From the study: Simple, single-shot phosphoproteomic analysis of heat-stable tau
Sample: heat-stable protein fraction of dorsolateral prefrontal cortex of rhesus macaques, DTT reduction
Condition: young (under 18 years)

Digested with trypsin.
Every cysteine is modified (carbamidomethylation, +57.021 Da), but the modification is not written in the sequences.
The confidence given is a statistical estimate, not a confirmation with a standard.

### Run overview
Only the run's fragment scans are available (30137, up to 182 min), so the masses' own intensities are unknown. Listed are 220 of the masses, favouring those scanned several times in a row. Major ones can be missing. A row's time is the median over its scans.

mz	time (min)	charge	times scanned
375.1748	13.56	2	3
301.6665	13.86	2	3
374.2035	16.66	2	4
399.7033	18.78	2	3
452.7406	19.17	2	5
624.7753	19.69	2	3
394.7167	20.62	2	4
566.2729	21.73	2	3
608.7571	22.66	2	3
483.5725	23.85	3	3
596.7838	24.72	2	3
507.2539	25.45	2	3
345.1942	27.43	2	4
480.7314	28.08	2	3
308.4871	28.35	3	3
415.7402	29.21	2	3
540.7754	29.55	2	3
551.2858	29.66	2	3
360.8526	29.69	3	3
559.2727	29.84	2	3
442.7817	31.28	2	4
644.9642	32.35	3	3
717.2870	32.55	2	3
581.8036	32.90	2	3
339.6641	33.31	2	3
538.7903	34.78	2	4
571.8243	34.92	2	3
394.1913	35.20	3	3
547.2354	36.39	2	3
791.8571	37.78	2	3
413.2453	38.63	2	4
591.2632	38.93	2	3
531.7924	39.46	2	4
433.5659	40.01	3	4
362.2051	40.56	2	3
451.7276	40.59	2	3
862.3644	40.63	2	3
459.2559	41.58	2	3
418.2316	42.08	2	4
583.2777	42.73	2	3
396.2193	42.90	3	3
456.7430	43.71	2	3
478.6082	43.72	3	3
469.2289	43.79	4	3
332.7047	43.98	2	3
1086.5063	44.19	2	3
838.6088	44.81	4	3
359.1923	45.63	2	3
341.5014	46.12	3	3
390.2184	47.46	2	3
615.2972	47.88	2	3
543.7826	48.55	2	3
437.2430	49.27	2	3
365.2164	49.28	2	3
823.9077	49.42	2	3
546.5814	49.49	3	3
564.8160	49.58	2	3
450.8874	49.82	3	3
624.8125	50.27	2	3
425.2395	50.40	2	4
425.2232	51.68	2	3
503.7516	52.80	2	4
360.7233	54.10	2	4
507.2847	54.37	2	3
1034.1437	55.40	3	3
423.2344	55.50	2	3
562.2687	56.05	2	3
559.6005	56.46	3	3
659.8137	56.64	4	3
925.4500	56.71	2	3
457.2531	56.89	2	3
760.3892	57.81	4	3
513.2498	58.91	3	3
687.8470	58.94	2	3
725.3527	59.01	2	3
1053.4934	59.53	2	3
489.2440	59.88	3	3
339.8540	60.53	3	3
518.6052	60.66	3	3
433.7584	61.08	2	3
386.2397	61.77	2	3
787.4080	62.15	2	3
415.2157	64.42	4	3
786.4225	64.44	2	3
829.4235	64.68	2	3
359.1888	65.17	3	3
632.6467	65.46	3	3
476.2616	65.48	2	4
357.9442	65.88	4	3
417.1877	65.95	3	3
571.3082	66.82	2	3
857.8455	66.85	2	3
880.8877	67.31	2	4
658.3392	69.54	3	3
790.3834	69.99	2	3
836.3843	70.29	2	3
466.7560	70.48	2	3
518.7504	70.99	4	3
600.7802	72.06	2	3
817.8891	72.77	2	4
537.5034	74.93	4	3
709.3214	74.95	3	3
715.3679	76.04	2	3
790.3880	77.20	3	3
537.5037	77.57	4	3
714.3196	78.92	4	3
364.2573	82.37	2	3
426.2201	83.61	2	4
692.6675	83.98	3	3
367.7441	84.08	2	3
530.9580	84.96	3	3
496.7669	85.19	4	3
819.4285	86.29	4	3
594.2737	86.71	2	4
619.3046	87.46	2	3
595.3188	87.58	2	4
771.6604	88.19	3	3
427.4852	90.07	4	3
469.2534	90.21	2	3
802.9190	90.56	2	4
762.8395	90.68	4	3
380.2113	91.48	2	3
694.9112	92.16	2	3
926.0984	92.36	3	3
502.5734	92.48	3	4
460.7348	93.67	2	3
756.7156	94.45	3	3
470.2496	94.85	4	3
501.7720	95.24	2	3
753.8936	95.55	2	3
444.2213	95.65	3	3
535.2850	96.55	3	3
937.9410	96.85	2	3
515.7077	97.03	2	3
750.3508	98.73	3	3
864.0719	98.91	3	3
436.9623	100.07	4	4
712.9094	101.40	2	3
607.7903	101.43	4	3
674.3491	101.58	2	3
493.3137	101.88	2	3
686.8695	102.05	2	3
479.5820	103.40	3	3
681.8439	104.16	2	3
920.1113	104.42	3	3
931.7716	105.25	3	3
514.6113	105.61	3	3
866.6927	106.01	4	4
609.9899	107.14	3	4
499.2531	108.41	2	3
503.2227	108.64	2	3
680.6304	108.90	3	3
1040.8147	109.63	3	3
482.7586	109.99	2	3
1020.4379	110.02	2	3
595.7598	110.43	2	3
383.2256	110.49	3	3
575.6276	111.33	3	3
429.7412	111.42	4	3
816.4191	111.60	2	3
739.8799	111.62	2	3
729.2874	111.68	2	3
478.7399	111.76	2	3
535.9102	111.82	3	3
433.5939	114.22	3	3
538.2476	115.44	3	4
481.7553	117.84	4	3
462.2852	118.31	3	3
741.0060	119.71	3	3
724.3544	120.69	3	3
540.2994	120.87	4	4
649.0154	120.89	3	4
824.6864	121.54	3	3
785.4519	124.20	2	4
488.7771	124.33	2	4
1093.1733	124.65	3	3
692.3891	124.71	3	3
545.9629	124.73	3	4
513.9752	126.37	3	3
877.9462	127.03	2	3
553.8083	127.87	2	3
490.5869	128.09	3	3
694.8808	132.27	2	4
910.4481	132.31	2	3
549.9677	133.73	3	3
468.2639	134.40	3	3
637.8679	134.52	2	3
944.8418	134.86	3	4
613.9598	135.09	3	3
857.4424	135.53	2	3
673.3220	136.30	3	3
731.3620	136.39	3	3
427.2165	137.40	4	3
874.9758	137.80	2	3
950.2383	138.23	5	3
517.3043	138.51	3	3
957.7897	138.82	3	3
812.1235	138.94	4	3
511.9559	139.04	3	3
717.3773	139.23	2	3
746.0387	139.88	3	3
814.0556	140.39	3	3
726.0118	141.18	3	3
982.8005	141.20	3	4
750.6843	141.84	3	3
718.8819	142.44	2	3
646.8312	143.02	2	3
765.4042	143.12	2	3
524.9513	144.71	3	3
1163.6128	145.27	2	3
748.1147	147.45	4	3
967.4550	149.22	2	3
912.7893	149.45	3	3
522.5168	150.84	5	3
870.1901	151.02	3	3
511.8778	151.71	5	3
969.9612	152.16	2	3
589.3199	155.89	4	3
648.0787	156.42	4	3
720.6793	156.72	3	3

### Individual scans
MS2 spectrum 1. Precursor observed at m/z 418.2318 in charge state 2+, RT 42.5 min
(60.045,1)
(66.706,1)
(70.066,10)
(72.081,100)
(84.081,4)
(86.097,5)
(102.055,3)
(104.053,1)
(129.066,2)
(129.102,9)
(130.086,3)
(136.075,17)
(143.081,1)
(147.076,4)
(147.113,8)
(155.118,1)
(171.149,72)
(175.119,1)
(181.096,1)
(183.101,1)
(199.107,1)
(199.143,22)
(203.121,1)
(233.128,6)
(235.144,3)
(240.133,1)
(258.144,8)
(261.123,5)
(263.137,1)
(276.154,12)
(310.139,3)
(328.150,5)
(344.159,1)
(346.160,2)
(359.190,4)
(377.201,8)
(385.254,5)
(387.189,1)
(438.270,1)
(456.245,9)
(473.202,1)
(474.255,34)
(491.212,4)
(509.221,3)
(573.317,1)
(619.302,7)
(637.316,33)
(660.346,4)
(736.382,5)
Likeliest peptide: VVYPTEK - 0.99
Source protein: LIM and SH3 domain protein 1 (NEBL, A0A1D5RAK7)
Identified fragments: 147.11 -> y1 | 276.15 -> y2 | 377.20 -> y3 | 474.26 -> y4 | 637.32 -> y5 | 736.38 -> y6 | 199.14 -> b2 | 129.10 -> y1-H2O | 130.09 -> y1-NH3 | 258.14 -> y2-H2O | 359.19 -> y3-H2O | 456.25 -> y4-H2O | 619.30 -> y5-H2O | 171.15 -> a2 | 181.10 -> int. PT-H2O | 199.11 -> int. PT | 233.13 -> int. YP-CO | 235.14 -> int. VY-CO | 261.12 -> int. YP | 263.14 -> int. VY | 310.14 -> int. PTE-H2O | 328.15 -> int. PTE | 491.21 -> int. YPTE | 70.07 -> immonium P | 72.08 -> immonium V | 84.08 -> immonium K-NH3 | 102.06 -> immonium E | 136.08 -> immonium Y

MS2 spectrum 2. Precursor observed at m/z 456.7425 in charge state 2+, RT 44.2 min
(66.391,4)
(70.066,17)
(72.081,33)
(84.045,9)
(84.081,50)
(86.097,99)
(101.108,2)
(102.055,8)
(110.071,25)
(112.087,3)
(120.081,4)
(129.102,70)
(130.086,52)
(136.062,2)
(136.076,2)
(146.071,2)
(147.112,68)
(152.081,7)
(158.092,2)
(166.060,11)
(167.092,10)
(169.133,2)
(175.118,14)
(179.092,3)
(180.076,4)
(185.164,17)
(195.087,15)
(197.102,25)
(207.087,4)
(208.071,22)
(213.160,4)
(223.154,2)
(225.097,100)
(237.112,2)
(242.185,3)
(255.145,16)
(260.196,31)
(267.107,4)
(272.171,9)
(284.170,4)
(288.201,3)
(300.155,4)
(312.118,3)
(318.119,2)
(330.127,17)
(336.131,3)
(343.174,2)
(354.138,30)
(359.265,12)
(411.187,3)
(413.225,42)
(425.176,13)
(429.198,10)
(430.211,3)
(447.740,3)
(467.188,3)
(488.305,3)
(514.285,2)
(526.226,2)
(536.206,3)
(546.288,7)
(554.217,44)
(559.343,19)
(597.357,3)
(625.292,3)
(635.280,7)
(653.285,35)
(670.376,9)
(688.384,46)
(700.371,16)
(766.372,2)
Likeliest peptide: SHEAEVLK - 0.99
Source protein: Stathmin (EGK_00403, G7MHQ3)
Identified fragments: 147.11 -> y1 | 260.20 -> y2 | 359.27 -> y3 | 488.31 -> y4 | 559.34 -> y5 | 688.38 -> y6 | 413.23 -> y7(2+) | 225.10 -> b2 | 354.14 -> b3 | 425.18 -> b4 | 554.22 -> b5 | 653.29 -> b6 | 766.37 -> b7 | 129.10 -> y1-H2O | 130.09 -> y1-NH3 | 242.19 -> y2-H2O | 670.38 -> y6-H2O | 207.09 -> b2-H2O | 336.13 -> b3-H2O | 536.21 -> b5-H2O | 635.28 -> b6-H2O | 197.10 -> a2 | 526.23 -> a5 | 625.29 -> a6 | 447.74 -> p-H2O(2+) | 185.16 -> int. VL-CO | 213.16 -> int. VL | 267.11 -> int. HE | 300.16 -> int. AEV | 312.12 -> int. EAE-H2O | 330.13 -> int. EAE | 429.20 -> int. EAEV | 467.19 -> int. HEAE | 72.08 -> immonium V | 84.05 -> immonium E-H2O | 84.08 -> immonium K-NH3 | 86.10 -> immonium L/I | 101.11 -> immonium K | 102.06 -> immonium E | 110.07 -> immonium H

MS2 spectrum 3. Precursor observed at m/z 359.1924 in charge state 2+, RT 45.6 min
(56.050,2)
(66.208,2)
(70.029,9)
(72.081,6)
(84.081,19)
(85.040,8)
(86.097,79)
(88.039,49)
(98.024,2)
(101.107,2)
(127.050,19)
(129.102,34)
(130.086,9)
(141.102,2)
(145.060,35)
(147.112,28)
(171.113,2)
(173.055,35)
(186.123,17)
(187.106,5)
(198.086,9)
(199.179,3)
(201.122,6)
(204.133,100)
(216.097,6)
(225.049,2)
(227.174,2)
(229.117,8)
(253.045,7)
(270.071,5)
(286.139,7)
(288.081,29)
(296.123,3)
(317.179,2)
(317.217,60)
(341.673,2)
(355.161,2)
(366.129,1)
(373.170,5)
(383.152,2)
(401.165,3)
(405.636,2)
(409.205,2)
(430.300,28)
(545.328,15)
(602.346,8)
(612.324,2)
Likeliest peptide: DGDILGK - 0.99
Source protein: 10 kDa heat shock protein, mitochondrial (EGK_03243, A0A8J8Y758)
Identified fragments: 147.11 -> y1 | 204.13 -> y2 | 317.22 -> y3 | 430.30 -> y4 | 545.33 -> y5 | 602.35 -> y6 | 173.06 -> b2 | 288.08 -> b3 | 401.17 -> b4 | 129.10 -> y1-H2O | 130.09 -> y1-NH3 | 186.12 -> y2-H2O | 187.11 -> y2-NH3 | 270.07 -> b3-H2O | 383.15 -> b4-H2O | 88.04 -> a1 | 145.06 -> a2 | 373.17 -> a4 | 171.11 -> int. LG | 199.18 -> int. IL-CO | 201.12 -> int. DI-CO | 227.17 -> int. IL | 229.12 -> int. DI | 286.14 -> int. GDI | 84.08 -> immonium K-NH3 | 86.10 -> immonium L/I | 101.11 -> immonium K

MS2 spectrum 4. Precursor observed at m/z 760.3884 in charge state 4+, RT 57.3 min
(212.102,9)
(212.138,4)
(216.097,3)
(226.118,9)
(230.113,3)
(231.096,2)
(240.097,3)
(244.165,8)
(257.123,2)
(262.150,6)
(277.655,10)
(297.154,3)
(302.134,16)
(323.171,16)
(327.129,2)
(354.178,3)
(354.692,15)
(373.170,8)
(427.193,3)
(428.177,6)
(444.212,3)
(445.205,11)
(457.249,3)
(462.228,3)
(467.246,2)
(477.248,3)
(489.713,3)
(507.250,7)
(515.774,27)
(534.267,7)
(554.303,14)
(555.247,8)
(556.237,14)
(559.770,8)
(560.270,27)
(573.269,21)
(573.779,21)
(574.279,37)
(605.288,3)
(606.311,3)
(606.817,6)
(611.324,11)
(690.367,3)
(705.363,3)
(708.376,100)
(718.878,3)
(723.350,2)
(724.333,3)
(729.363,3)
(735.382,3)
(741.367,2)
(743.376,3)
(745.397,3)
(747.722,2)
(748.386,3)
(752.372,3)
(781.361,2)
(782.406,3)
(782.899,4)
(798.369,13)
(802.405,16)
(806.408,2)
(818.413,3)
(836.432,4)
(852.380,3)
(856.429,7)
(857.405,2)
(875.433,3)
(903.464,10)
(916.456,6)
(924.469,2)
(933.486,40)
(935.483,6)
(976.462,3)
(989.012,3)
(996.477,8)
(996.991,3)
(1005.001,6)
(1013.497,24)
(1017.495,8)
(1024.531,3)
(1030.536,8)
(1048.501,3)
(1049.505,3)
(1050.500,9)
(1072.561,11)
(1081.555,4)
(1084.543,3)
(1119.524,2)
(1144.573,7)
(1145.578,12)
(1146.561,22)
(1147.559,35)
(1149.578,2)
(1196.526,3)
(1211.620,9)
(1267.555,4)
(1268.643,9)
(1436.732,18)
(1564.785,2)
Likeliest peptide: QTSQQPAGPPAQQRPPPQGGPPQPGPGPQR - 0.99
Source protein: Synapsin-1 (SYN1, H9EU66)
Identified fragments: 457.25 -> y4 | 554.30 -> y5 | 277.66 -> y5(2+) | 611.32 -> y6 | 708.38 -> y7 | 354.69 -> y7(2+) | 836.43 -> y8 | 933.49 -> y9 | 467.25 -> y9(2+) | 1030.54 -> y10 | 515.77 -> y10(2+) | 1144.57 -> y12 | 782.41 -> y16(2+) | 924.47 -> y18(2+) | 1072.56 -> y21(2+) | 747.72 -> y22(3+) | 1149.58 -> y23(2+) | 230.11 -> b2 | 445.21 -> b4 | 573.27 -> b5 | 798.37 -> b8 | 1005.00 -> b20(2+) | 916.46 -> y9-NH3 | 1013.50 -> y10-NH3 | 212.10 -> b2-H2O | 427.19 -> b4-H2O | 428.18 -> b4-NH3 | 555.25 -> b5-H2O | 556.24 -> b5-NH3 | 723.35 -> b7-H2O | 724.33 -> b7-NH3 | 729.36 -> b14-H2O(2+) | 875.43 -> b17-NH3(2+) | 996.48 -> b20-NH3(2+) | 216.10 -> int. SQ | 226.12 -> int. QP | 257.12 -> int. QQ | 297.15 -> int. QPA | 323.17 -> int. PPQ | 354.18 -> int. QQP | 477.25 -> int. PPPQG | 534.27 -> int. PPPQGG

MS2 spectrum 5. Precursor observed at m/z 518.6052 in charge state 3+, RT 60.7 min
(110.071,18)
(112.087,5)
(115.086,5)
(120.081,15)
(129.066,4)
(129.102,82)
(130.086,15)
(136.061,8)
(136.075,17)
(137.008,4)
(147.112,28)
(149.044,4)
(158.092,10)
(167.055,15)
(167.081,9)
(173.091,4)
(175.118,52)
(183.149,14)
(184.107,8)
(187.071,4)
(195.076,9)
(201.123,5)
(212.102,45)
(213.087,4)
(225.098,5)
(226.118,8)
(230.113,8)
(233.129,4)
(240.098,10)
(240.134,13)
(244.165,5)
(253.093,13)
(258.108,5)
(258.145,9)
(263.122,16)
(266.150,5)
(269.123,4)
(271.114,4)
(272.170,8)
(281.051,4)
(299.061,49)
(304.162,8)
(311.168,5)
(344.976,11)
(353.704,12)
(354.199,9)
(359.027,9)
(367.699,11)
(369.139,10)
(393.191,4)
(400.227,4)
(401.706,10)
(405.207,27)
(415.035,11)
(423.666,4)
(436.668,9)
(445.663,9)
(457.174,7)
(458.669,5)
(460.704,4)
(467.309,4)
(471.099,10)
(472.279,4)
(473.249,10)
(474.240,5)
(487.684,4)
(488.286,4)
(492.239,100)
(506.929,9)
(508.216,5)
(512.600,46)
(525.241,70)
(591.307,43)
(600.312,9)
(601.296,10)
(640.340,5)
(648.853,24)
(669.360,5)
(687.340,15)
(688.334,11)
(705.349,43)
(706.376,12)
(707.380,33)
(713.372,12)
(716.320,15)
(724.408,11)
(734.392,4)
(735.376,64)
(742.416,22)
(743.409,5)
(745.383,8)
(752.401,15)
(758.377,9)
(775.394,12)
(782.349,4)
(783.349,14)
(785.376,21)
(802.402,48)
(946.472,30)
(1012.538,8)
Likeliest peptide: QEQRPLPNVSTER - 0.99
Source protein: Chromosome 1 C1orf198 homolog (C1H1orf198, F6TLD1)
Identified fragments: 175.12 -> y1 | 304.16 -> y2 | 405.21 -> y3 | 492.24 -> y4 | 591.31 -> y5 | 705.35 -> y6 | 802.40 -> y7 | 401.71 -> y7(2+) | 1012.54 -> y9 | 648.85 -> y11(2+) | 713.37 -> y12(2+) | 258.11 -> b2 | 752.40 -> b6 | 158.09 -> y1-NH3 | 687.34 -> y6-H2O | 785.38 -> y7-NH3 | 393.19 -> y7-NH3(2+) | 640.34 -> y11-NH3(2+) | 240.10 -> b2-H2O | 369.14 -> b3-NH3 | 525.24 -> b4-NH3 | 263.12 -> b4-NH3(2+) | 734.39 -> b6-H2O | 735.38 -> b6-NH3 | 367.70 -> b6-H2O(2+) | 946.47 -> b8-NH3 | 473.25 -> b8-H2O(2+) | 230.11 -> a2 | 724.41 -> a6 | 512.60 -> p-H2O(3+) | 184.11 -> int. PN-CO | 212.10 -> int. PN | 311.17 -> int. PNV | 112.09 -> immonium R-NH3

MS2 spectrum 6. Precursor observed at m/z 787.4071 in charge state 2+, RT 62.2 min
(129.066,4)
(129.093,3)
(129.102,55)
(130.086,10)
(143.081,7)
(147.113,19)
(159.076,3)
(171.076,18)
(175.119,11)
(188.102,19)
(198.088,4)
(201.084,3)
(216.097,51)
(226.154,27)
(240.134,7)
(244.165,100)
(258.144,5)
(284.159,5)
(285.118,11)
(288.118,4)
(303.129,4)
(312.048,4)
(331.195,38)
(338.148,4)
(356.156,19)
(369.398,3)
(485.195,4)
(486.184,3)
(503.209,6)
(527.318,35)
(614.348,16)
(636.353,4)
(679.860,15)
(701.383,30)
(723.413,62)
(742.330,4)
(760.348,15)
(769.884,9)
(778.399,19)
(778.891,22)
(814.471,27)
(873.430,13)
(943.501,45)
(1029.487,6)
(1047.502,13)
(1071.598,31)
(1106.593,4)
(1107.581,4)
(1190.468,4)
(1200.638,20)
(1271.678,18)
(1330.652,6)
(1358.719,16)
Likeliest peptide: NTSAEKELSSPVSPK - 0.99
Source protein: Microtubule associated protein 1A (EGK_17426, G7MX09)
Identified fragments: 147.11 -> y1 | 244.17 -> y2 | 331.20 -> y3 | 527.32 -> y5 | 614.35 -> y6 | 701.38 -> y7 | 814.47 -> y8 | 943.50 -> y9 | 1071.60 -> y10 | 1200.64 -> y11 | 1271.68 -> y12 | 636.35 -> y12(2+) | 1358.72 -> y13 | 679.86 -> y13(2+) | 216.10 -> b2 | 303.13 -> b3 | 503.21 -> b5 | 760.35 -> b7 | 873.43 -> b8 | 1047.50 -> b10 | 1330.65 -> b13 | 129.10 -> y1-H2O | 130.09 -> y1-NH3 | 226.15 -> y2-H2O | 198.09 -> b2-H2O | 285.12 -> b3-H2O | 356.16 -> b4-H2O | 485.20 -> b5-H2O | 486.18 -> b5-NH3 | 742.33 -> b7-H2O | 1029.49 -> b10-H2O | 188.10 -> a2 | 778.40 -> p-H2O(2+) | 778.89 -> p-NH3(2+) | 159.08 -> int. SA | 201.08 -> int. AE | 240.13 -> int. EK-H2O | 258.14 -> int. EK | 284.16 -> int. SPV | 288.12 -> int. SAE

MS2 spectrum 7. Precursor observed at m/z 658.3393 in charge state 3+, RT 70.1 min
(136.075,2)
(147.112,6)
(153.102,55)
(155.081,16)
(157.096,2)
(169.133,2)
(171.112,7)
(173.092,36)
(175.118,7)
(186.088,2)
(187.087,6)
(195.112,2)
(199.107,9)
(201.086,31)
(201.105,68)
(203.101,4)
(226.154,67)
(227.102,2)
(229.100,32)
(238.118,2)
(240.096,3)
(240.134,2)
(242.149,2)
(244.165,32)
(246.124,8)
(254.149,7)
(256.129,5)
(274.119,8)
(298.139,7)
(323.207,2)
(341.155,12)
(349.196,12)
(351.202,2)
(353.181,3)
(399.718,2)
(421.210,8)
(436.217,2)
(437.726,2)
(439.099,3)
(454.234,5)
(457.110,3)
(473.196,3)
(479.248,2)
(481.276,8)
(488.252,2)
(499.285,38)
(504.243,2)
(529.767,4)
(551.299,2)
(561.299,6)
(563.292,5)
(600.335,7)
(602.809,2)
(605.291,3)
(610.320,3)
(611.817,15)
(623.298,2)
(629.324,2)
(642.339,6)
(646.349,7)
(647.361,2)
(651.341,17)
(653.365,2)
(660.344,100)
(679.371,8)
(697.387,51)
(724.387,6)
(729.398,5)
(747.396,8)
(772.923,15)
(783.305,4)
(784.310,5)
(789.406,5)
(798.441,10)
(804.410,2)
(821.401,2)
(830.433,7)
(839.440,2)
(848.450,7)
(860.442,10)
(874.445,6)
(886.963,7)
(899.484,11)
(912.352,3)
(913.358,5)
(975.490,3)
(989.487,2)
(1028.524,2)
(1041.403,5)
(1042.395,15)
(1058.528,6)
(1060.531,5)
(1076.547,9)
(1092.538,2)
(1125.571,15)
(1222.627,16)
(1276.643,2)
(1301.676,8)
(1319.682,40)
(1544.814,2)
Likeliest peptide: AEPMPKPPPETTPTPGTPK - 0.99
Source protein: Bassoon presynaptic cytomatrix protein (BSN, F7G7A7)
Identified fragments: 147.11 -> y1 | 244.17 -> y2 | 499.29 -> y5 | 600.34 -> y6 | 697.39 -> y7 | 349.20 -> y7(2+) | 798.44 -> y8 | 399.72 -> y8(2+) | 899.48 -> y9 | 1028.52 -> y10 | 1125.57 -> y11 | 563.29 -> y11(2+) | 1222.63 -> y12 | 611.82 -> y12(2+) | 1319.68 -> y13 | 660.34 -> y13(2+) | 724.39 -> y14(2+) | 1544.81 -> y15 | 772.92 -> y15(2+) | 886.96 -> y17(2+) | 201.09 -> b2 | 298.14 -> b3 | 226.15 -> y2-H2O | 481.28 -> y5-H2O | 679.37 -> y7-H2O | 602.81 -> y12-H2O(2+) | 1301.68 -> y13-H2O | 651.34 -> y13-H2O(2+) | 173.09 -> a2 | 155.08 -> int. PG | 171.11 -> int. TP-CO | 195.11 -> int. PP | 199.11 -> int. TP | 201.11 -> int. PM-CO | 203.10 -> int. TT | 227.10 -> int. EP | 229.10 -> int. PM | 238.12 -> int. TPG-H2O | 256.13 -> int. TPG | 323.21 -> int. PKP | 353.18 -> int. PTPG | 421.21 -> int. PPPE | 551.30 -> int. PMPKP | 623.30 -> int. PPPETT

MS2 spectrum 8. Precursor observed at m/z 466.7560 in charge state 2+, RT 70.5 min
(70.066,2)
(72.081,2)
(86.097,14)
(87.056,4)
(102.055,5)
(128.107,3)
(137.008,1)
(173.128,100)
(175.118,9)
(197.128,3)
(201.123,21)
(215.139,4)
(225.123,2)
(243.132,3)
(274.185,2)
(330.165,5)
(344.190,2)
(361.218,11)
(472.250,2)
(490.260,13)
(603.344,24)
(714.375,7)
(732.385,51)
Likeliest peptide: SIELESVR - 0.99
Source protein: Neurofilament medium polypeptide (NEFM, F6XT64)
Identified fragments: 175.12 -> y1 | 274.19 -> y2 | 361.22 -> y3 | 490.26 -> y4 | 603.34 -> y5 | 732.39 -> y6 | 201.12 -> b2 | 330.17 -> b3 | 344.19 -> y3-NH3 | 472.25 -> y4-H2O | 714.38 -> y6-H2O | 173.13 -> a2 | 215.14 -> int. IE-CO | 225.12 -> int. IE-H2O | 243.13 -> int. IE | 72.08 -> immonium V | 86.10 -> immonium L/I | 102.06 -> immonium E

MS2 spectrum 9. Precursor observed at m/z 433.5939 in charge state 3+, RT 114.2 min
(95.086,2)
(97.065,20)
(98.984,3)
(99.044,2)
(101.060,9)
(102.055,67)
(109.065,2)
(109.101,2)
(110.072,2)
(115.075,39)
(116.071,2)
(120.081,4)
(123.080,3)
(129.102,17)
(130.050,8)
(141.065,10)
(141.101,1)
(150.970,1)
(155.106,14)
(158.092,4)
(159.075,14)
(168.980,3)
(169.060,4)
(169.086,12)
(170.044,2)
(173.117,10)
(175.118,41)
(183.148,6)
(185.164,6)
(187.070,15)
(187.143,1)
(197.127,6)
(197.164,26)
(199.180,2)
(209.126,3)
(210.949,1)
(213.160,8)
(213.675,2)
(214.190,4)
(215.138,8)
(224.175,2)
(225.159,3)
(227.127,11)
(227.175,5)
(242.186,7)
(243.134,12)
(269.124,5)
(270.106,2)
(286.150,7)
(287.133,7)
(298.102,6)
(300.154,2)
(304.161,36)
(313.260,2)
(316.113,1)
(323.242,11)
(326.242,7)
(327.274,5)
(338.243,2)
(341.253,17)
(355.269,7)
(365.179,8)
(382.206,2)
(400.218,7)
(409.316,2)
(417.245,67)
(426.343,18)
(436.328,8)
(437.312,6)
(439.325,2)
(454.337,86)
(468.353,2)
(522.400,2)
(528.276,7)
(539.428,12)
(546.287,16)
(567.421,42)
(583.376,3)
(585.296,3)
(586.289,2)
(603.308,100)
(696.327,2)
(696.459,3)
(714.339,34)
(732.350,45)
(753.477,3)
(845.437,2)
Likeliest peptide: KLVILEGELER - 0.99
Source protein: Tropomyosin 2 (TPM2, F7GSX6) (or a close relative)
Identified fragments: 175.12 -> y1 | 304.16 -> y2 | 417.25 -> y3 | 209.13 -> y3(2+) | 546.29 -> y4 | 603.31 -> y5 | 732.35 -> y6 | 845.44 -> y7 | 242.19 -> b2 | 341.25 -> b3 | 454.34 -> b4 | 567.42 -> b5 | 696.46 -> b6 | 753.48 -> b7 | 158.09 -> y1-NH3 | 286.15 -> y2-H2O | 287.13 -> y2-NH3 | 400.22 -> y3-NH3 | 528.28 -> y4-H2O | 585.30 -> y5-H2O | 714.34 -> y6-H2O | 224.18 -> b2-H2O | 225.16 -> b2-NH3 | 323.24 -> b3-H2O | 436.33 -> b4-H2O | 437.31 -> b4-NH3 | 214.19 -> a2 | 313.26 -> a3 | 426.34 -> a4 | 539.43 -> a5 | 159.08 -> int. EG-CO | 169.06 -> int. EG-H2O | 185.16 -> int. LV-CO | 187.07 -> int. EG | 199.18 -> int. IL-CO | 213.16 -> int. LV | 215.14 -> int. LE-CO | 227.18 -> int. IL | 243.13 -> int. LE | 298.10 -> int. EGE-H2O | 300.15 -> int. LEG | 316.11 -> int. EGE | 326.24 -> int. LVI | 439.33 -> int. LVIL | 102.06 -> immonium E

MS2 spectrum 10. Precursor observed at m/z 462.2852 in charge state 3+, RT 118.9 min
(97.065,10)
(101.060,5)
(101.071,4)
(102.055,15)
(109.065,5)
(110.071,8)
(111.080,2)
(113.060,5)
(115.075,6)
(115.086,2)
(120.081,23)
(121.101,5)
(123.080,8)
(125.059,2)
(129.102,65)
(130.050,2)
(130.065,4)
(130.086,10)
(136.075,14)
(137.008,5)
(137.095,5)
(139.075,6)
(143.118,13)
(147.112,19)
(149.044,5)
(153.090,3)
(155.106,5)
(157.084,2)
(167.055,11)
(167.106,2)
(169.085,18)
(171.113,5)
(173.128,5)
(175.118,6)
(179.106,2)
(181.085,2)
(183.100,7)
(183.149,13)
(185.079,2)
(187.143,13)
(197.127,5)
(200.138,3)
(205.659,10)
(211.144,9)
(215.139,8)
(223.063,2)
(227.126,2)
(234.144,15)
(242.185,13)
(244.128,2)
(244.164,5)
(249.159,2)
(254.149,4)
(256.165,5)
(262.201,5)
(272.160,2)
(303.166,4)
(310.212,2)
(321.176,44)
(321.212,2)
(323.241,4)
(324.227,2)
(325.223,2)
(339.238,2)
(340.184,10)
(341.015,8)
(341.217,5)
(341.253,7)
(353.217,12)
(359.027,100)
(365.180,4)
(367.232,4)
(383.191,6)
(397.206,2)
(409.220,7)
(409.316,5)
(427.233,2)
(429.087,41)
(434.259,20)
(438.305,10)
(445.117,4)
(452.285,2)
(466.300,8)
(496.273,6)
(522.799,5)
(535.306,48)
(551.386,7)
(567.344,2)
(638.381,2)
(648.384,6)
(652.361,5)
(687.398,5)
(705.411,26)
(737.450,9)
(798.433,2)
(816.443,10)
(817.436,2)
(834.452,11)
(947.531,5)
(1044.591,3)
Likeliest peptide: LKVPLEGLTISSK - 0.99
Source protein: BTB/POZ domain-containing protein 8 (C1H1orf146, A0A5F8A6B3)
Identified fragments: 147.11 -> y1 | 234.14 -> y2 | 321.18 -> y3 | 434.26 -> y4 | 535.31 -> y5 | 648.38 -> y6 | 705.41 -> y7 | 834.45 -> y8 | 947.53 -> y9 | 1044.59 -> y10 | 522.80 -> y10(2+) | 242.19 -> b2 | 341.25 -> b3 | 438.31 -> b4 | 551.39 -> b5 | 737.45 -> b7 | 129.10 -> y1-H2O | 130.09 -> y1-NH3 | 109.07 -> y2-NH3(2+) | 303.17 -> y3-H2O | 687.40 -> y7-H2O | 816.44 -> y8-H2O | 409.22 -> y8-NH3(2+) | 323.24 -> b3-H2O | 324.23 -> b3-NH3 | 211.14 -> b4-NH3(2+) | 567.34 -> b11-H2O(2+) | 254.15 -> int. GLT-H2O | 272.16 -> int. GLT | 310.21 -> int. VPL | 325.22 -> int. KVP | 340.18 -> int. PLE | 397.21 -> int. PLEG | 102.06 -> immonium E

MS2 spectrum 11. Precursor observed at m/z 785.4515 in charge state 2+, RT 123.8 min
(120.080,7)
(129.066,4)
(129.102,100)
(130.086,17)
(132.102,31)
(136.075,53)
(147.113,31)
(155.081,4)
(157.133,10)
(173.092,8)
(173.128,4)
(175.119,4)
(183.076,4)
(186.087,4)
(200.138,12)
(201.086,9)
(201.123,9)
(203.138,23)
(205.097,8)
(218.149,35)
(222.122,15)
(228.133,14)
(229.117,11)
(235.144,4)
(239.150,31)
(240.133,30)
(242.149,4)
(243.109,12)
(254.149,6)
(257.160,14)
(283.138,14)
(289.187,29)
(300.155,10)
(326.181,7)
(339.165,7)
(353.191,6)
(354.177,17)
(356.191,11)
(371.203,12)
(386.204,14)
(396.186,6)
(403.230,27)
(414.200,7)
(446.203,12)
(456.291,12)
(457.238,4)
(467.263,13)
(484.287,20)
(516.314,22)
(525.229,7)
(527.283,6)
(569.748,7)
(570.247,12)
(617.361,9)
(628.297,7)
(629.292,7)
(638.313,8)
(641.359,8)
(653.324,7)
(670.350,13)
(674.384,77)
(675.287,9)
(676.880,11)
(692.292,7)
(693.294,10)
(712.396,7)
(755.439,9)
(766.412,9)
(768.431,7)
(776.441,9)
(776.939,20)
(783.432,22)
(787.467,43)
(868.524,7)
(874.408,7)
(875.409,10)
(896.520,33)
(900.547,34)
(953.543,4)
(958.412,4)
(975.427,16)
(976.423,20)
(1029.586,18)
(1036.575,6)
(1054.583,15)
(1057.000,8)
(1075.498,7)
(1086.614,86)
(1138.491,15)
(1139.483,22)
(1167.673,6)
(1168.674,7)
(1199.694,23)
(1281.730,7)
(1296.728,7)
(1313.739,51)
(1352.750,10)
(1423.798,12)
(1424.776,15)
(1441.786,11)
Likeliest peptide: KQNLGELIGTLNAAK - 0.99
Source protein: Triosephosphate isomerase (TPI1, P15426)
Identified fragments: 147.11 -> y1 | 218.15 -> y2 | 289.19 -> y3 | 403.23 -> y4 | 516.31 -> y5 | 617.36 -> y6 | 674.38 -> y7 | 787.47 -> y8 | 900.55 -> y9 | 1029.59 -> y10 | 1086.61 -> y11 | 1199.69 -> y12 | 1313.74 -> y13 | 1441.79 -> y14 | 257.16 -> b2 | 371.20 -> b3 | 484.29 -> b4 | 670.35 -> b6 | 783.43 -> b7 | 896.52 -> b8 | 953.54 -> b9 | 1054.58 -> b10 | 1167.67 -> b11 | 1281.73 -> b12 | 641.36 -> b12(2+) | 1352.75 -> b13 | 676.88 -> b13(2+) | 1423.80 -> b14 | 712.40 -> b14(2+) | 129.10 -> y1-H2O | 130.09 -> y1-NH3 | 200.14 -> y2-H2O | 201.12 -> y2-NH3 | 386.20 -> y4-NH3 | 1296.73 -> y13-NH3 | 1424.78 -> y14-NH3 | 239.15 -> b2-H2O | 240.13 -> b2-NH3 | 353.19 -> b3-H2O | 354.18 -> b3-NH3 | 467.26 -> b4-NH3 | 653.32 -> b6-NH3 | 766.41 -> b7-NH3 | 1036.58 -> b10-H2O | 456.29 -> a4 | 755.44 -> a7 | 868.52 -> a8 | 776.44 -> p-H2O(2+) | 776.94 -> p-NH3(2+) | 186.09 -> int. NA | 228.13 -> int. NL | 243.11 -> int. QN | 300.16 -> int. LGE | 356.19 -> int. QNL | 414.20 -> int. NLGE | 1168.67 -> b11 isotope

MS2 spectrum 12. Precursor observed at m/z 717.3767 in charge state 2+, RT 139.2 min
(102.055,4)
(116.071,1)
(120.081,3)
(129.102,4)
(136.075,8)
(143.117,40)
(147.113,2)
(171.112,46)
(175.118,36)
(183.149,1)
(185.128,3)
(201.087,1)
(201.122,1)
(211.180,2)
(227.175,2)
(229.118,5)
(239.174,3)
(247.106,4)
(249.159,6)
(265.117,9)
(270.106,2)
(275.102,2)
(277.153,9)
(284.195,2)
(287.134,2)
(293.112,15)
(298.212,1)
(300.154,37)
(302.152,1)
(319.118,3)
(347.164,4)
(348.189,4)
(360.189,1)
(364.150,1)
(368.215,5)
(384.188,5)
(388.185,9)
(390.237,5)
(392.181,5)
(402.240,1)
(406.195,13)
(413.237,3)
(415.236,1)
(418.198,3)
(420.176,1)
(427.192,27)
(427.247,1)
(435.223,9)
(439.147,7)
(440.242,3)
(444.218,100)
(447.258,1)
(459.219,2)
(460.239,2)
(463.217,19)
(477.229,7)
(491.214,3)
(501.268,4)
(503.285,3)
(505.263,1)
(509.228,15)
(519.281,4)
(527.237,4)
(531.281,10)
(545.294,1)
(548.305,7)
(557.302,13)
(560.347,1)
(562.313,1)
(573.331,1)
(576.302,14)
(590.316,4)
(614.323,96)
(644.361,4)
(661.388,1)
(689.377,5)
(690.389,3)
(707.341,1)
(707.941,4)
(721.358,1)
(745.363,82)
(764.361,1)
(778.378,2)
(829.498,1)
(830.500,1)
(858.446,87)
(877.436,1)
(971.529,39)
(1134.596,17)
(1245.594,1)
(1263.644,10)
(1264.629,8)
Likeliest peptide: AVEYLLMGIPGDR - 0.99
Source protein: UV excision repair protein RAD23 (RAD23B, H9YX93)
Identified fragments: 175.12 -> y1 | 347.16 -> y3 | 444.22 -> y4 | 557.30 -> y5 | 614.32 -> y6 | 745.36 -> y7 | 858.45 -> y8 | 971.53 -> y9 | 1134.60 -> y10 | 1263.64 -> y11 | 171.11 -> b2 | 300.15 -> b3 | 463.22 -> b4 | 576.30 -> b5 | 427.19 -> y4-NH3 | 143.12 -> a2 | 435.22 -> a4 | 548.31 -> a5 | 201.12 -> int. VE-CO | 227.18 -> int. LL | 229.12 -> int. VE | 249.16 -> int. YL-CO | 265.12 -> int. EY-CO | 270.11 -> int. PGD | 275.10 -> int. EY-H2O | 277.15 -> int. YL | 293.11 -> int. EY | 302.15 -> int. LMG | 388.19 -> int. EYL-H2O | 390.24 -> int. YLL | 392.18 -> int. VEY | 406.20 -> int. EYL | 415.24 -> int. LLMG | 505.26 -> int. VEYL | 519.28 -> int. EYLL | 102.06 -> immonium E | 136.08 -> immonium Y

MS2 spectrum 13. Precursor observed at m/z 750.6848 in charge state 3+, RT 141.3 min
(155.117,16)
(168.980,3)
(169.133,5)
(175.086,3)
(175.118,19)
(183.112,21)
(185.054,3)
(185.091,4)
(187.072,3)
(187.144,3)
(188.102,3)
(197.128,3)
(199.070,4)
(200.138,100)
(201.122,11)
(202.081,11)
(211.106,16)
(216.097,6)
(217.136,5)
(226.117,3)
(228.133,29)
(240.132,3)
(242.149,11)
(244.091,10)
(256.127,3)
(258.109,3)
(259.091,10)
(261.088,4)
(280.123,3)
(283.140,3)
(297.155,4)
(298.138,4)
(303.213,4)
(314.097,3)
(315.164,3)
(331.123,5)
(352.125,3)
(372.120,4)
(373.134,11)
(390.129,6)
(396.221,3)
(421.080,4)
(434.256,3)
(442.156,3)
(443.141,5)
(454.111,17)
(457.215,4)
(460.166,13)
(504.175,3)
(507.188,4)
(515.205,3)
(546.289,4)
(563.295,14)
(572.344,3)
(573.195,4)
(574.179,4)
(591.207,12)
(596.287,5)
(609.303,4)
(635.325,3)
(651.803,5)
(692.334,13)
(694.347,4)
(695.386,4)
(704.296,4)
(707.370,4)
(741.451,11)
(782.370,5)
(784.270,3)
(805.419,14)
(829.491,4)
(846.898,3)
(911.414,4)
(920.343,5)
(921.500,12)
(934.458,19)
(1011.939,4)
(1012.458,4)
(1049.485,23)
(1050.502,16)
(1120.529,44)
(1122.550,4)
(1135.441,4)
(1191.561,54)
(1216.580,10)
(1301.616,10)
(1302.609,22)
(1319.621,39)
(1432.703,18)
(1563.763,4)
Likeliest peptide: NLSNEEMIQAADELEEMKR - 0.99
Source protein: Transcription elongation factor A protein-like 1 (TCEAL1, A2D671)
Identified fragments: 175.12 -> y1 | 303.21 -> y2 | 434.26 -> y3 | 563.30 -> y4 | 692.33 -> y5 | 805.42 -> y6 | 934.46 -> y7 | 1049.49 -> y8 | 1120.53 -> y9 | 1191.56 -> y10 | 596.29 -> y10(2+) | 1319.62 -> y11 | 1432.70 -> y12 | 1563.76 -> y13 | 782.37 -> y13(2+) | 846.90 -> y14(2+) | 911.41 -> y15(2+) | 228.13 -> b2 | 315.16 -> b3 | 1301.62 -> y11-H2O | 1302.61 -> y11-NH3 | 651.80 -> y11-NH3(2+) | 211.11 -> b2-NH3 | 297.16 -> b3-H2O | 298.14 -> b3-NH3 | 200.14 -> a2 | 183.11 -> int. LS-H2O | 187.07 -> int. AD | 201.12 -> int. LS | 202.08 -> int. SN | 216.10 -> int. NE-CO | 242.15 -> int. IQ | 244.09 -> int. NE | 258.11 -> int. AAD | 259.09 -> int. EE | 261.09 -> int. EM | 331.12 -> int. SNE | 372.12 -> int. EEM-H2O | 373.13 -> int. NEE | 390.13 -> int. EEM | 460.17 -> int. SNEE | 504.18 -> int. NEEM

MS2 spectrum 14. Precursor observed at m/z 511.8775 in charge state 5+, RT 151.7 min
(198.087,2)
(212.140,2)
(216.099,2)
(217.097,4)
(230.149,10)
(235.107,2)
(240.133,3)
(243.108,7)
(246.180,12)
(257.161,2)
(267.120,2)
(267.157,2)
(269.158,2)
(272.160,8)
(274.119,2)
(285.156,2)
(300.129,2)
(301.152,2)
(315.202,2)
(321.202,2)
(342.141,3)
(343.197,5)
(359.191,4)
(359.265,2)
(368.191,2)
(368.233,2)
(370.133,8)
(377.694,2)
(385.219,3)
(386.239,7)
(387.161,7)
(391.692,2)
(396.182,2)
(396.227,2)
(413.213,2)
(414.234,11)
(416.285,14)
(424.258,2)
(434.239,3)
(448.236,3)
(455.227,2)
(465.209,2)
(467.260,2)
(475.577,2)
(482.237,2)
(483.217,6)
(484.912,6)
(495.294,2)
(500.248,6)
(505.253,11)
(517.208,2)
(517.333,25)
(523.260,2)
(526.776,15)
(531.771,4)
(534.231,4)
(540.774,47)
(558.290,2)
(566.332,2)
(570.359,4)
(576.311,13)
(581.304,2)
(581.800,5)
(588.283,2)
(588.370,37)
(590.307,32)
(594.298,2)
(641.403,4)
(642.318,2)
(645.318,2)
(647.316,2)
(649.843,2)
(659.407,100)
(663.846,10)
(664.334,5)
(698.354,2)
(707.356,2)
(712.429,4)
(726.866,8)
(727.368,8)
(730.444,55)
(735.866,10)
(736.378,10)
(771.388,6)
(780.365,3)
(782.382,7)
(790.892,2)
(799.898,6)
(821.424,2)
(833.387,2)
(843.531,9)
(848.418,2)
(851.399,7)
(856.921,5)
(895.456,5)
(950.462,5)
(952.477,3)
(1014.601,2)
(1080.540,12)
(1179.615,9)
Likeliest peptide: TKEQASHLGGAVFSGAGNIAAATGLVK - 0.99
Source protein: Beta-synuclein (EGK_17180, A0A8J8Y699)
Identified fragments: 246.18 -> y2 | 359.27 -> y3 | 416.29 -> y4 | 517.33 -> y5 | 588.37 -> y6 | 659.41 -> y7 | 730.44 -> y8 | 843.53 -> y9 | 1014.60 -> y11 | 230.15 -> b2 | 359.19 -> b3 | 558.29 -> b5 | 645.32 -> b6 | 782.38 -> b7 | 391.69 -> b7(2+) | 895.46 -> b8 | 448.24 -> b8(2+) | 952.48 -> b9 | 505.25 -> b10(2+) | 1080.54 -> b11 | 540.77 -> b11(2+) | 1179.62 -> b12 | 590.31 -> b12(2+) | 663.85 -> b13(2+) | 707.36 -> b14(2+) | 735.87 -> b15(2+) | 771.39 -> b16(2+) | 799.90 -> b17(2+) | 856.92 -> b18(2+) | 570.36 -> y6-H2O | 641.40 -> y7-H2O | 321.20 -> y7-H2O(2+) | 712.43 -> y8-H2O | 212.14 -> b2-H2O | 531.77 -> b11-H2O(2+) | 581.30 -> b12-H2O(2+) | 581.80 -> b12-NH3(2+) | 698.35 -> b14-H2O(2+) | 726.87 -> b15-H2O(2+) | 790.89 -> b17-H2O(2+) | 198.09 -> int. SGA-H2O | 216.10 -> int. SGA | 217.10 -> int. FS-H2O | 235.11 -> int. FS | 243.11 -> int. AGN | 272.16 -> int. TGL | 285.16 -> int. GNI | 300.13 -> int. GAGN | 301.15 -> int. AATG | 343.20 -> int. ATGL | 727.37 -> b15-H2O(2+) isotope

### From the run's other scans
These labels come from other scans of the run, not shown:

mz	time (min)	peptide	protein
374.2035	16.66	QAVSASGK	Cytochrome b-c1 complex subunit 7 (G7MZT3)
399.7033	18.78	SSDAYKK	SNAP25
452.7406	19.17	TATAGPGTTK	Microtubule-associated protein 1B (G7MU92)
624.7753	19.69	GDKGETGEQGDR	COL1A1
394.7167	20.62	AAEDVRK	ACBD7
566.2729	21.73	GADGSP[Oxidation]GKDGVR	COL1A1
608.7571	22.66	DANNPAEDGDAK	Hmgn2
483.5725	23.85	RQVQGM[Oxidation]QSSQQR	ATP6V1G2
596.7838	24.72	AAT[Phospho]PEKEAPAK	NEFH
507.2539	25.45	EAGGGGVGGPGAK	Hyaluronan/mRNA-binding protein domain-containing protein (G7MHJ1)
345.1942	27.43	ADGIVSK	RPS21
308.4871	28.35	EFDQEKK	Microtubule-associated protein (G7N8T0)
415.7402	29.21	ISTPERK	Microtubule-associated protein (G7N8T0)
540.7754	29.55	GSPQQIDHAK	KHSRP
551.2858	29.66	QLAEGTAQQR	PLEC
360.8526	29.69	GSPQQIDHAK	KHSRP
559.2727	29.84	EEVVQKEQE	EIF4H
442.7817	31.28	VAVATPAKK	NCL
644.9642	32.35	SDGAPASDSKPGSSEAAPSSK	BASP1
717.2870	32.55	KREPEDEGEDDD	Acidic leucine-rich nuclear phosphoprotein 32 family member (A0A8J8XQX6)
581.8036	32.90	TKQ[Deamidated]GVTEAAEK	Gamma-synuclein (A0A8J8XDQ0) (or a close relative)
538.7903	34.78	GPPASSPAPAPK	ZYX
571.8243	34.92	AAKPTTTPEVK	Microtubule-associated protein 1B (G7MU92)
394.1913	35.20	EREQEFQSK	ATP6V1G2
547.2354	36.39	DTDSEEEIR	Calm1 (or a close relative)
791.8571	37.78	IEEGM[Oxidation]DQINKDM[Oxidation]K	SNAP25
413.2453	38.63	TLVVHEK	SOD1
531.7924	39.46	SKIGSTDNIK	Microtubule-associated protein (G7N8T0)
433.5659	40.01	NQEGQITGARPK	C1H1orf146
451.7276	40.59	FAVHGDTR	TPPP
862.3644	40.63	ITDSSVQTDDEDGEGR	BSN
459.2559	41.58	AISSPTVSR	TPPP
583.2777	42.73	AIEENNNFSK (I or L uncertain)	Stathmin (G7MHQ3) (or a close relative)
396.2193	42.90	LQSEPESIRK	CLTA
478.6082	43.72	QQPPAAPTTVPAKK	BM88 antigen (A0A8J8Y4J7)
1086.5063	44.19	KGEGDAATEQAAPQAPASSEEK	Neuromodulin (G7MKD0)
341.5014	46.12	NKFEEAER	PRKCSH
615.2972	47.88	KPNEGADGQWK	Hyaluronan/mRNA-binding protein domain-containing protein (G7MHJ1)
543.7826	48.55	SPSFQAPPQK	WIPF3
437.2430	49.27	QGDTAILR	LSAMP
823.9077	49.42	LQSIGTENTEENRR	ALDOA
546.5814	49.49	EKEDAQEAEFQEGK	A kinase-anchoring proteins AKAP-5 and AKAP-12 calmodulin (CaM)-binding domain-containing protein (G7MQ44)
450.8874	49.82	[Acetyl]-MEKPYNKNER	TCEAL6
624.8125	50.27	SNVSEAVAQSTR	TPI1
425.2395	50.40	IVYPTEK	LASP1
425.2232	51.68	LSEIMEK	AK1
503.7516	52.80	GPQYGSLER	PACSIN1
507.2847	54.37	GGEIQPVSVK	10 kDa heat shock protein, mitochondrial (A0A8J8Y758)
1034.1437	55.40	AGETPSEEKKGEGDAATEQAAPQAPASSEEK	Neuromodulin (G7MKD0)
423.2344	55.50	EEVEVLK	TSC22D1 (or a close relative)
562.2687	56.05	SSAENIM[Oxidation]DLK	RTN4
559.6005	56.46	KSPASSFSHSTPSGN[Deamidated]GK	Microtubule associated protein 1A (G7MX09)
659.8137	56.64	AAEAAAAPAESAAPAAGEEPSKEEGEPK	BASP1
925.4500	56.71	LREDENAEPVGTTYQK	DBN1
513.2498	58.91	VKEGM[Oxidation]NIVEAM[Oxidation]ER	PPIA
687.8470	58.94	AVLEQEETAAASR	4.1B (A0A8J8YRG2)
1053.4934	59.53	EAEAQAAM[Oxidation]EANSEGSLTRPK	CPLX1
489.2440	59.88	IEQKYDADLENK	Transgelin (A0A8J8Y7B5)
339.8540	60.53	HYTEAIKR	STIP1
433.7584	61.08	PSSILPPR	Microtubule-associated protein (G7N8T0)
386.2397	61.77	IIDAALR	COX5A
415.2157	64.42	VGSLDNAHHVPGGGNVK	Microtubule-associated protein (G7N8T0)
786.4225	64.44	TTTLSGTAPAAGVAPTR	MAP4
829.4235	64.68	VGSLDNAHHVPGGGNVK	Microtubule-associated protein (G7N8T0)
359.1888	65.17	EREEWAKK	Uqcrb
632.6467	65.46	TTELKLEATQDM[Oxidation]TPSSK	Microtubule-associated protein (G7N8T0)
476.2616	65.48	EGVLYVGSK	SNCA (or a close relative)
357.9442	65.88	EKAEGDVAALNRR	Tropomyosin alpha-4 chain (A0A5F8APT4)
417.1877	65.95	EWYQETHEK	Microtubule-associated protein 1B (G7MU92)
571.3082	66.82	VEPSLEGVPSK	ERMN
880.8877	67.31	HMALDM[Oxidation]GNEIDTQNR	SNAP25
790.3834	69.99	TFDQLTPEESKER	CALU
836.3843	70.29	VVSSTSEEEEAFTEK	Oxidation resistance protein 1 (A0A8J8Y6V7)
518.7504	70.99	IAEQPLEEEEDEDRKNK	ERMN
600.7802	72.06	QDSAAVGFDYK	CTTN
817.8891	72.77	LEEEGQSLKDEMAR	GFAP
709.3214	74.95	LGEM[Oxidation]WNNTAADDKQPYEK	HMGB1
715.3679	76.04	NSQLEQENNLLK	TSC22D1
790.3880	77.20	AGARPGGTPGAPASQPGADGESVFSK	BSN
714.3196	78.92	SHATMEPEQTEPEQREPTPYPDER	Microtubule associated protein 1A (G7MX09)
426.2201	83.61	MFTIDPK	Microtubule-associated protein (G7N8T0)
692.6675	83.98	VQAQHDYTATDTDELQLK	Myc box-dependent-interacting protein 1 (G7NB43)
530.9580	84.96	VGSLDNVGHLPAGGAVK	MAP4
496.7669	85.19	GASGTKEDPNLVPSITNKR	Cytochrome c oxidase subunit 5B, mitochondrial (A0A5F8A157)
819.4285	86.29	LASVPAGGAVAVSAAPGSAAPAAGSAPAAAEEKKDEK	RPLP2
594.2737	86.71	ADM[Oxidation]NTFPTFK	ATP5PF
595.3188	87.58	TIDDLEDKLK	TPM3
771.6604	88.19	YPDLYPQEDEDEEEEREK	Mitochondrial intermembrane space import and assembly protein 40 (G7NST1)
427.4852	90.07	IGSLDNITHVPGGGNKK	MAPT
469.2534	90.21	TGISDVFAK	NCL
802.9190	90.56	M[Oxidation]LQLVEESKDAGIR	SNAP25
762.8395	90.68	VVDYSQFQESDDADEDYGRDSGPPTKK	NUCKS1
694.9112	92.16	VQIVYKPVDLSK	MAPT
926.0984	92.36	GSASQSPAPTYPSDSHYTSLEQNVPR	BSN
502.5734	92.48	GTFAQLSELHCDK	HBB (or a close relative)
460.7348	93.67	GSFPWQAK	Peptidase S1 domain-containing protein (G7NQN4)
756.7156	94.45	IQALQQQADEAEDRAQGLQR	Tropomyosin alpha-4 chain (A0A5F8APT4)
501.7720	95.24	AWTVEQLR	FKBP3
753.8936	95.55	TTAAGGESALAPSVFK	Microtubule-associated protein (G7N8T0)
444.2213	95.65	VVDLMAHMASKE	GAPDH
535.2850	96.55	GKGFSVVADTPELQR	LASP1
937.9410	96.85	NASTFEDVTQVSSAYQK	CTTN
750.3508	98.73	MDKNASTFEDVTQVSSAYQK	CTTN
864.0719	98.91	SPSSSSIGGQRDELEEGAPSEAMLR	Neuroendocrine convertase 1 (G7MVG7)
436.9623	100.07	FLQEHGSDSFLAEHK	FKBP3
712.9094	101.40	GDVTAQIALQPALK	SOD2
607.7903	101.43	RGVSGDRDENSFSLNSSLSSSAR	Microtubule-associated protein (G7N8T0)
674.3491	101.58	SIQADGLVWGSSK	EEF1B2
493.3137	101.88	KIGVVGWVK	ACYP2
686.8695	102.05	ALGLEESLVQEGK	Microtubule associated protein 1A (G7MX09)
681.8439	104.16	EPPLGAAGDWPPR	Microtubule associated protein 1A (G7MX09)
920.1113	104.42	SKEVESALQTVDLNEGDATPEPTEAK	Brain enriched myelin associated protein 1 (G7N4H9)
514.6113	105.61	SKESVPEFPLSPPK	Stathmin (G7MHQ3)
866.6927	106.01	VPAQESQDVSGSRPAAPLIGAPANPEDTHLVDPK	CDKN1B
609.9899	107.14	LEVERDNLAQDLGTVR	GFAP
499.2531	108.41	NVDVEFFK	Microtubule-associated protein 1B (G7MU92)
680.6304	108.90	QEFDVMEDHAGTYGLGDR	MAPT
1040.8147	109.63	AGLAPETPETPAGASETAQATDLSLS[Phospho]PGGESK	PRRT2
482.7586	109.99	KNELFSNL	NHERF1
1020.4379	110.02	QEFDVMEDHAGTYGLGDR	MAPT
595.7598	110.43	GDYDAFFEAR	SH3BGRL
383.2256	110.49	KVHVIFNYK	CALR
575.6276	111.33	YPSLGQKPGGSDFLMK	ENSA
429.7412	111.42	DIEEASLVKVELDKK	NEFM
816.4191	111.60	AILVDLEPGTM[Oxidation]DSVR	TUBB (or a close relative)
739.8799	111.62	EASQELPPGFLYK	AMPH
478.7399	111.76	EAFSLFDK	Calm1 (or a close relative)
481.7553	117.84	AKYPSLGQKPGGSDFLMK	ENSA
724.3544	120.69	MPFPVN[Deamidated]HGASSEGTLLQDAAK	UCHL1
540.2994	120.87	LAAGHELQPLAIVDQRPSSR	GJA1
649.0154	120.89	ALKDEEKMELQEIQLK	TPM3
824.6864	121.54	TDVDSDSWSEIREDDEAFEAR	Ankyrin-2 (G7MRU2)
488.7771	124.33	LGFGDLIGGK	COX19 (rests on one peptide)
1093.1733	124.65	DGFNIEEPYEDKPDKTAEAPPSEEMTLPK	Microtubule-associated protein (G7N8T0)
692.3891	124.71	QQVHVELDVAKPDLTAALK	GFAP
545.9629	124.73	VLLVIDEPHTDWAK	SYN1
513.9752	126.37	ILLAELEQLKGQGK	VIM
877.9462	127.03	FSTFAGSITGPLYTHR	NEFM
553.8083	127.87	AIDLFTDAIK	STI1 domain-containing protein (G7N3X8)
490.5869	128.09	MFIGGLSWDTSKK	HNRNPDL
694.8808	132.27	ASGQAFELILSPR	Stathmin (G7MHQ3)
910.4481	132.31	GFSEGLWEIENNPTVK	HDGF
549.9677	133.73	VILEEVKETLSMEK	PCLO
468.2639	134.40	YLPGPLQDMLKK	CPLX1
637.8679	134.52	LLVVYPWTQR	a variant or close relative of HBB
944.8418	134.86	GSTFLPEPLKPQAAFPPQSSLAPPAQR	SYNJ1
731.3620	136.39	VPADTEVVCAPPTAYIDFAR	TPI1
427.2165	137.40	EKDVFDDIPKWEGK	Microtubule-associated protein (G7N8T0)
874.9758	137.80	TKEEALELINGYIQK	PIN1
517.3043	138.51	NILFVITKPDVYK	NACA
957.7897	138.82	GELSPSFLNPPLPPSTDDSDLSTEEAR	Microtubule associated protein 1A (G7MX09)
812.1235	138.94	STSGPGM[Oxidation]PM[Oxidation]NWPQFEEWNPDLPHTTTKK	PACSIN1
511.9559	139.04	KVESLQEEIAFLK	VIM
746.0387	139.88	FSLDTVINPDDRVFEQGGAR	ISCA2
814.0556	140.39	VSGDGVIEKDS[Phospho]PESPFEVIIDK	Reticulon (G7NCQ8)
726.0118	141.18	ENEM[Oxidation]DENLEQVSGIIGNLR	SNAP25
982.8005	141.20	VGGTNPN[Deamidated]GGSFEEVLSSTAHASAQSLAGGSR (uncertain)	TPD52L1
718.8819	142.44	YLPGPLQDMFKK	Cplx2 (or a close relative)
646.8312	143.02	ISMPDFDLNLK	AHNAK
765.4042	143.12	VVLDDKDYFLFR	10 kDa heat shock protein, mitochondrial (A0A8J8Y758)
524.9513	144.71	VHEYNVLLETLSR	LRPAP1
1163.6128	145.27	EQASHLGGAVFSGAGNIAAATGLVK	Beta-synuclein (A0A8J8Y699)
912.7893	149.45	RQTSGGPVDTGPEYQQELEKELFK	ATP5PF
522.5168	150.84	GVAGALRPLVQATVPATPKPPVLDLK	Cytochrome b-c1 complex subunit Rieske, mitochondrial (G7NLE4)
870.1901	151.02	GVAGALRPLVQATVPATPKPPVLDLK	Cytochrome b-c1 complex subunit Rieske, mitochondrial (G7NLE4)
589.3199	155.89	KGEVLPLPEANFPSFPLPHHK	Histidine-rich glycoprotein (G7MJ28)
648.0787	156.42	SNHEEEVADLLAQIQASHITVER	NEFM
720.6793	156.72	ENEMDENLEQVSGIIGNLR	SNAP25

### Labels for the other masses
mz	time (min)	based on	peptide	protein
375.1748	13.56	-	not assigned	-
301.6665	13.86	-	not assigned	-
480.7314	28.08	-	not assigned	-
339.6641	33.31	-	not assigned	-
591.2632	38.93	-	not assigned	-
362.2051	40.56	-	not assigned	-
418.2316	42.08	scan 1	VVYPTEK	NEBL
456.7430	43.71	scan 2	SHEAEVLK	Stathmin (G7MHQ3)
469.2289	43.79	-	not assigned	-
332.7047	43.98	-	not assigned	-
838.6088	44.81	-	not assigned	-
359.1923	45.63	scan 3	DGDILGK	10 kDa heat shock protein, mitochondrial (A0A8J8Y758)
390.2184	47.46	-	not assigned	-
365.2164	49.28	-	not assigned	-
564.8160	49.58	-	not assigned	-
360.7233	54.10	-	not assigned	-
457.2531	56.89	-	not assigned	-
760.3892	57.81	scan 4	QTSQQPAGPPAQQRPPPQGGPPQPGPGPQR	SYN1
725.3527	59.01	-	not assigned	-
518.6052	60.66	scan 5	QEQRPLPNVSTER	C1H1orf198
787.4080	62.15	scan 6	NTSAEKELSSPVSPK	Microtubule associated protein 1A (G7MX09)
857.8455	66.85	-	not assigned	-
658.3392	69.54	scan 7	AEPMPKPPPETTPTPGTPK	BSN
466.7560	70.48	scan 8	SIELESVR	NEFM
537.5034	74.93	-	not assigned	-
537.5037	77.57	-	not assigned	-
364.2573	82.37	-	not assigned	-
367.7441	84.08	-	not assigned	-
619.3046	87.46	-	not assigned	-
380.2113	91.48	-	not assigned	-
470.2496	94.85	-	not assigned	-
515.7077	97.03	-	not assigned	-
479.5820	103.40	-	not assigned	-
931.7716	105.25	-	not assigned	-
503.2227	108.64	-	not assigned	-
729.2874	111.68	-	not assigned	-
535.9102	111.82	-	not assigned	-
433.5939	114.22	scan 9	KLVILEGELER	TPM2 (or a close relative)
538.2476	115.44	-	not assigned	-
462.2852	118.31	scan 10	LKVPLEGLTISSK	C1H1orf146
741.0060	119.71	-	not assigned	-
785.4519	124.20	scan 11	KQNLGELIGTLNAAK	TPI1
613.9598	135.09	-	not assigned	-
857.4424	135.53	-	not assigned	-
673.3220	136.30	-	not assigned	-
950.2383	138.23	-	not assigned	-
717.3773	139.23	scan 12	AVEYLLMGIPGDR	RAD23B
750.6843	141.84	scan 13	NLSNEEMIQAADELEEMKR	TCEAL1
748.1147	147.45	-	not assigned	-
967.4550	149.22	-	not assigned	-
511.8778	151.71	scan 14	TKEQASHLGGAVFSGAGNIAAATGLVK	Beta-synuclein (A0A8J8Y699)
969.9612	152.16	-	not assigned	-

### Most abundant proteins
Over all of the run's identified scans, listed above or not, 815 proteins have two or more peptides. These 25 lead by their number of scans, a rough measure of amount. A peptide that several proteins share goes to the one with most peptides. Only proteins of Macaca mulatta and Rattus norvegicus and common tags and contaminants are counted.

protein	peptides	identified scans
Microtubule-associated protein (EGK_04746, G7N8T0)	163	1241
Calmodulin-1 (Calm1, P0DP29, Rattus norvegicus)	26	512
Synaptosomal-associated protein 25 (SNAP25, P60877)	40	489
Bassoon presynaptic cytomatrix protein (BSN, F7G7A7)	135	435
Microtubule associated protein 1A (EGK_17426, G7MX09)	97	427
Microtubule-associated protein tau (MAPT, P57786)	38	396
Microtubule-associated protein 1B (EGK_16567, G7MU92)	90	374
Tropomyosin alpha-3 chain isoform 4 (TPM3, H9EN02)	44	273
Neurofilament medium polypeptide (NEFM, F6XT64)	53	255
Neuromodulin (EGK_11312, G7MKD0)	24	247
Stathmin (EGK_00403, G7MHQ3)	25	219
Protein kinase C and casein kinase substrate in neurons protein 1 (PACSIN1, G7MRS0)	38	206
AHNAK nucleoprotein (AHNAK, F6S2X3)	124	200
Hemoglobin subunit beta (HBB, P02026)	15	193
Ankyrin-2 (EGK_16033, G7MRU2)	83	192
Superoxide dismutase [Cu-Zn] (SOD1, Q8HXQ0)	14	178
Alpha-synuclein (SNCA, P61143)	15	172
Stress-induced-phosphoprotein 1 (STIP1, H9Z4N7)	44	165
Microtubule associated protein 6 (MAP6, A0A5F8AFI8)	45	157
N-deacetylase and N-sulfotransferase 1 (NDST1, F6PL92)	33	146
Gamma-synuclein (EGK_19662, A0A8J8XDQ0)	15	139
Beta-synuclein (EGK_17180, A0A8J8Y699)	12	138
Complexin-1 (CPLX1, H9FP10)	7	136
Src substrate cortactin (CTTN, A0A1D5RDP4)	39	132
Glial fibrillary acidic protein (GFAP, I2CYJ9)	34	125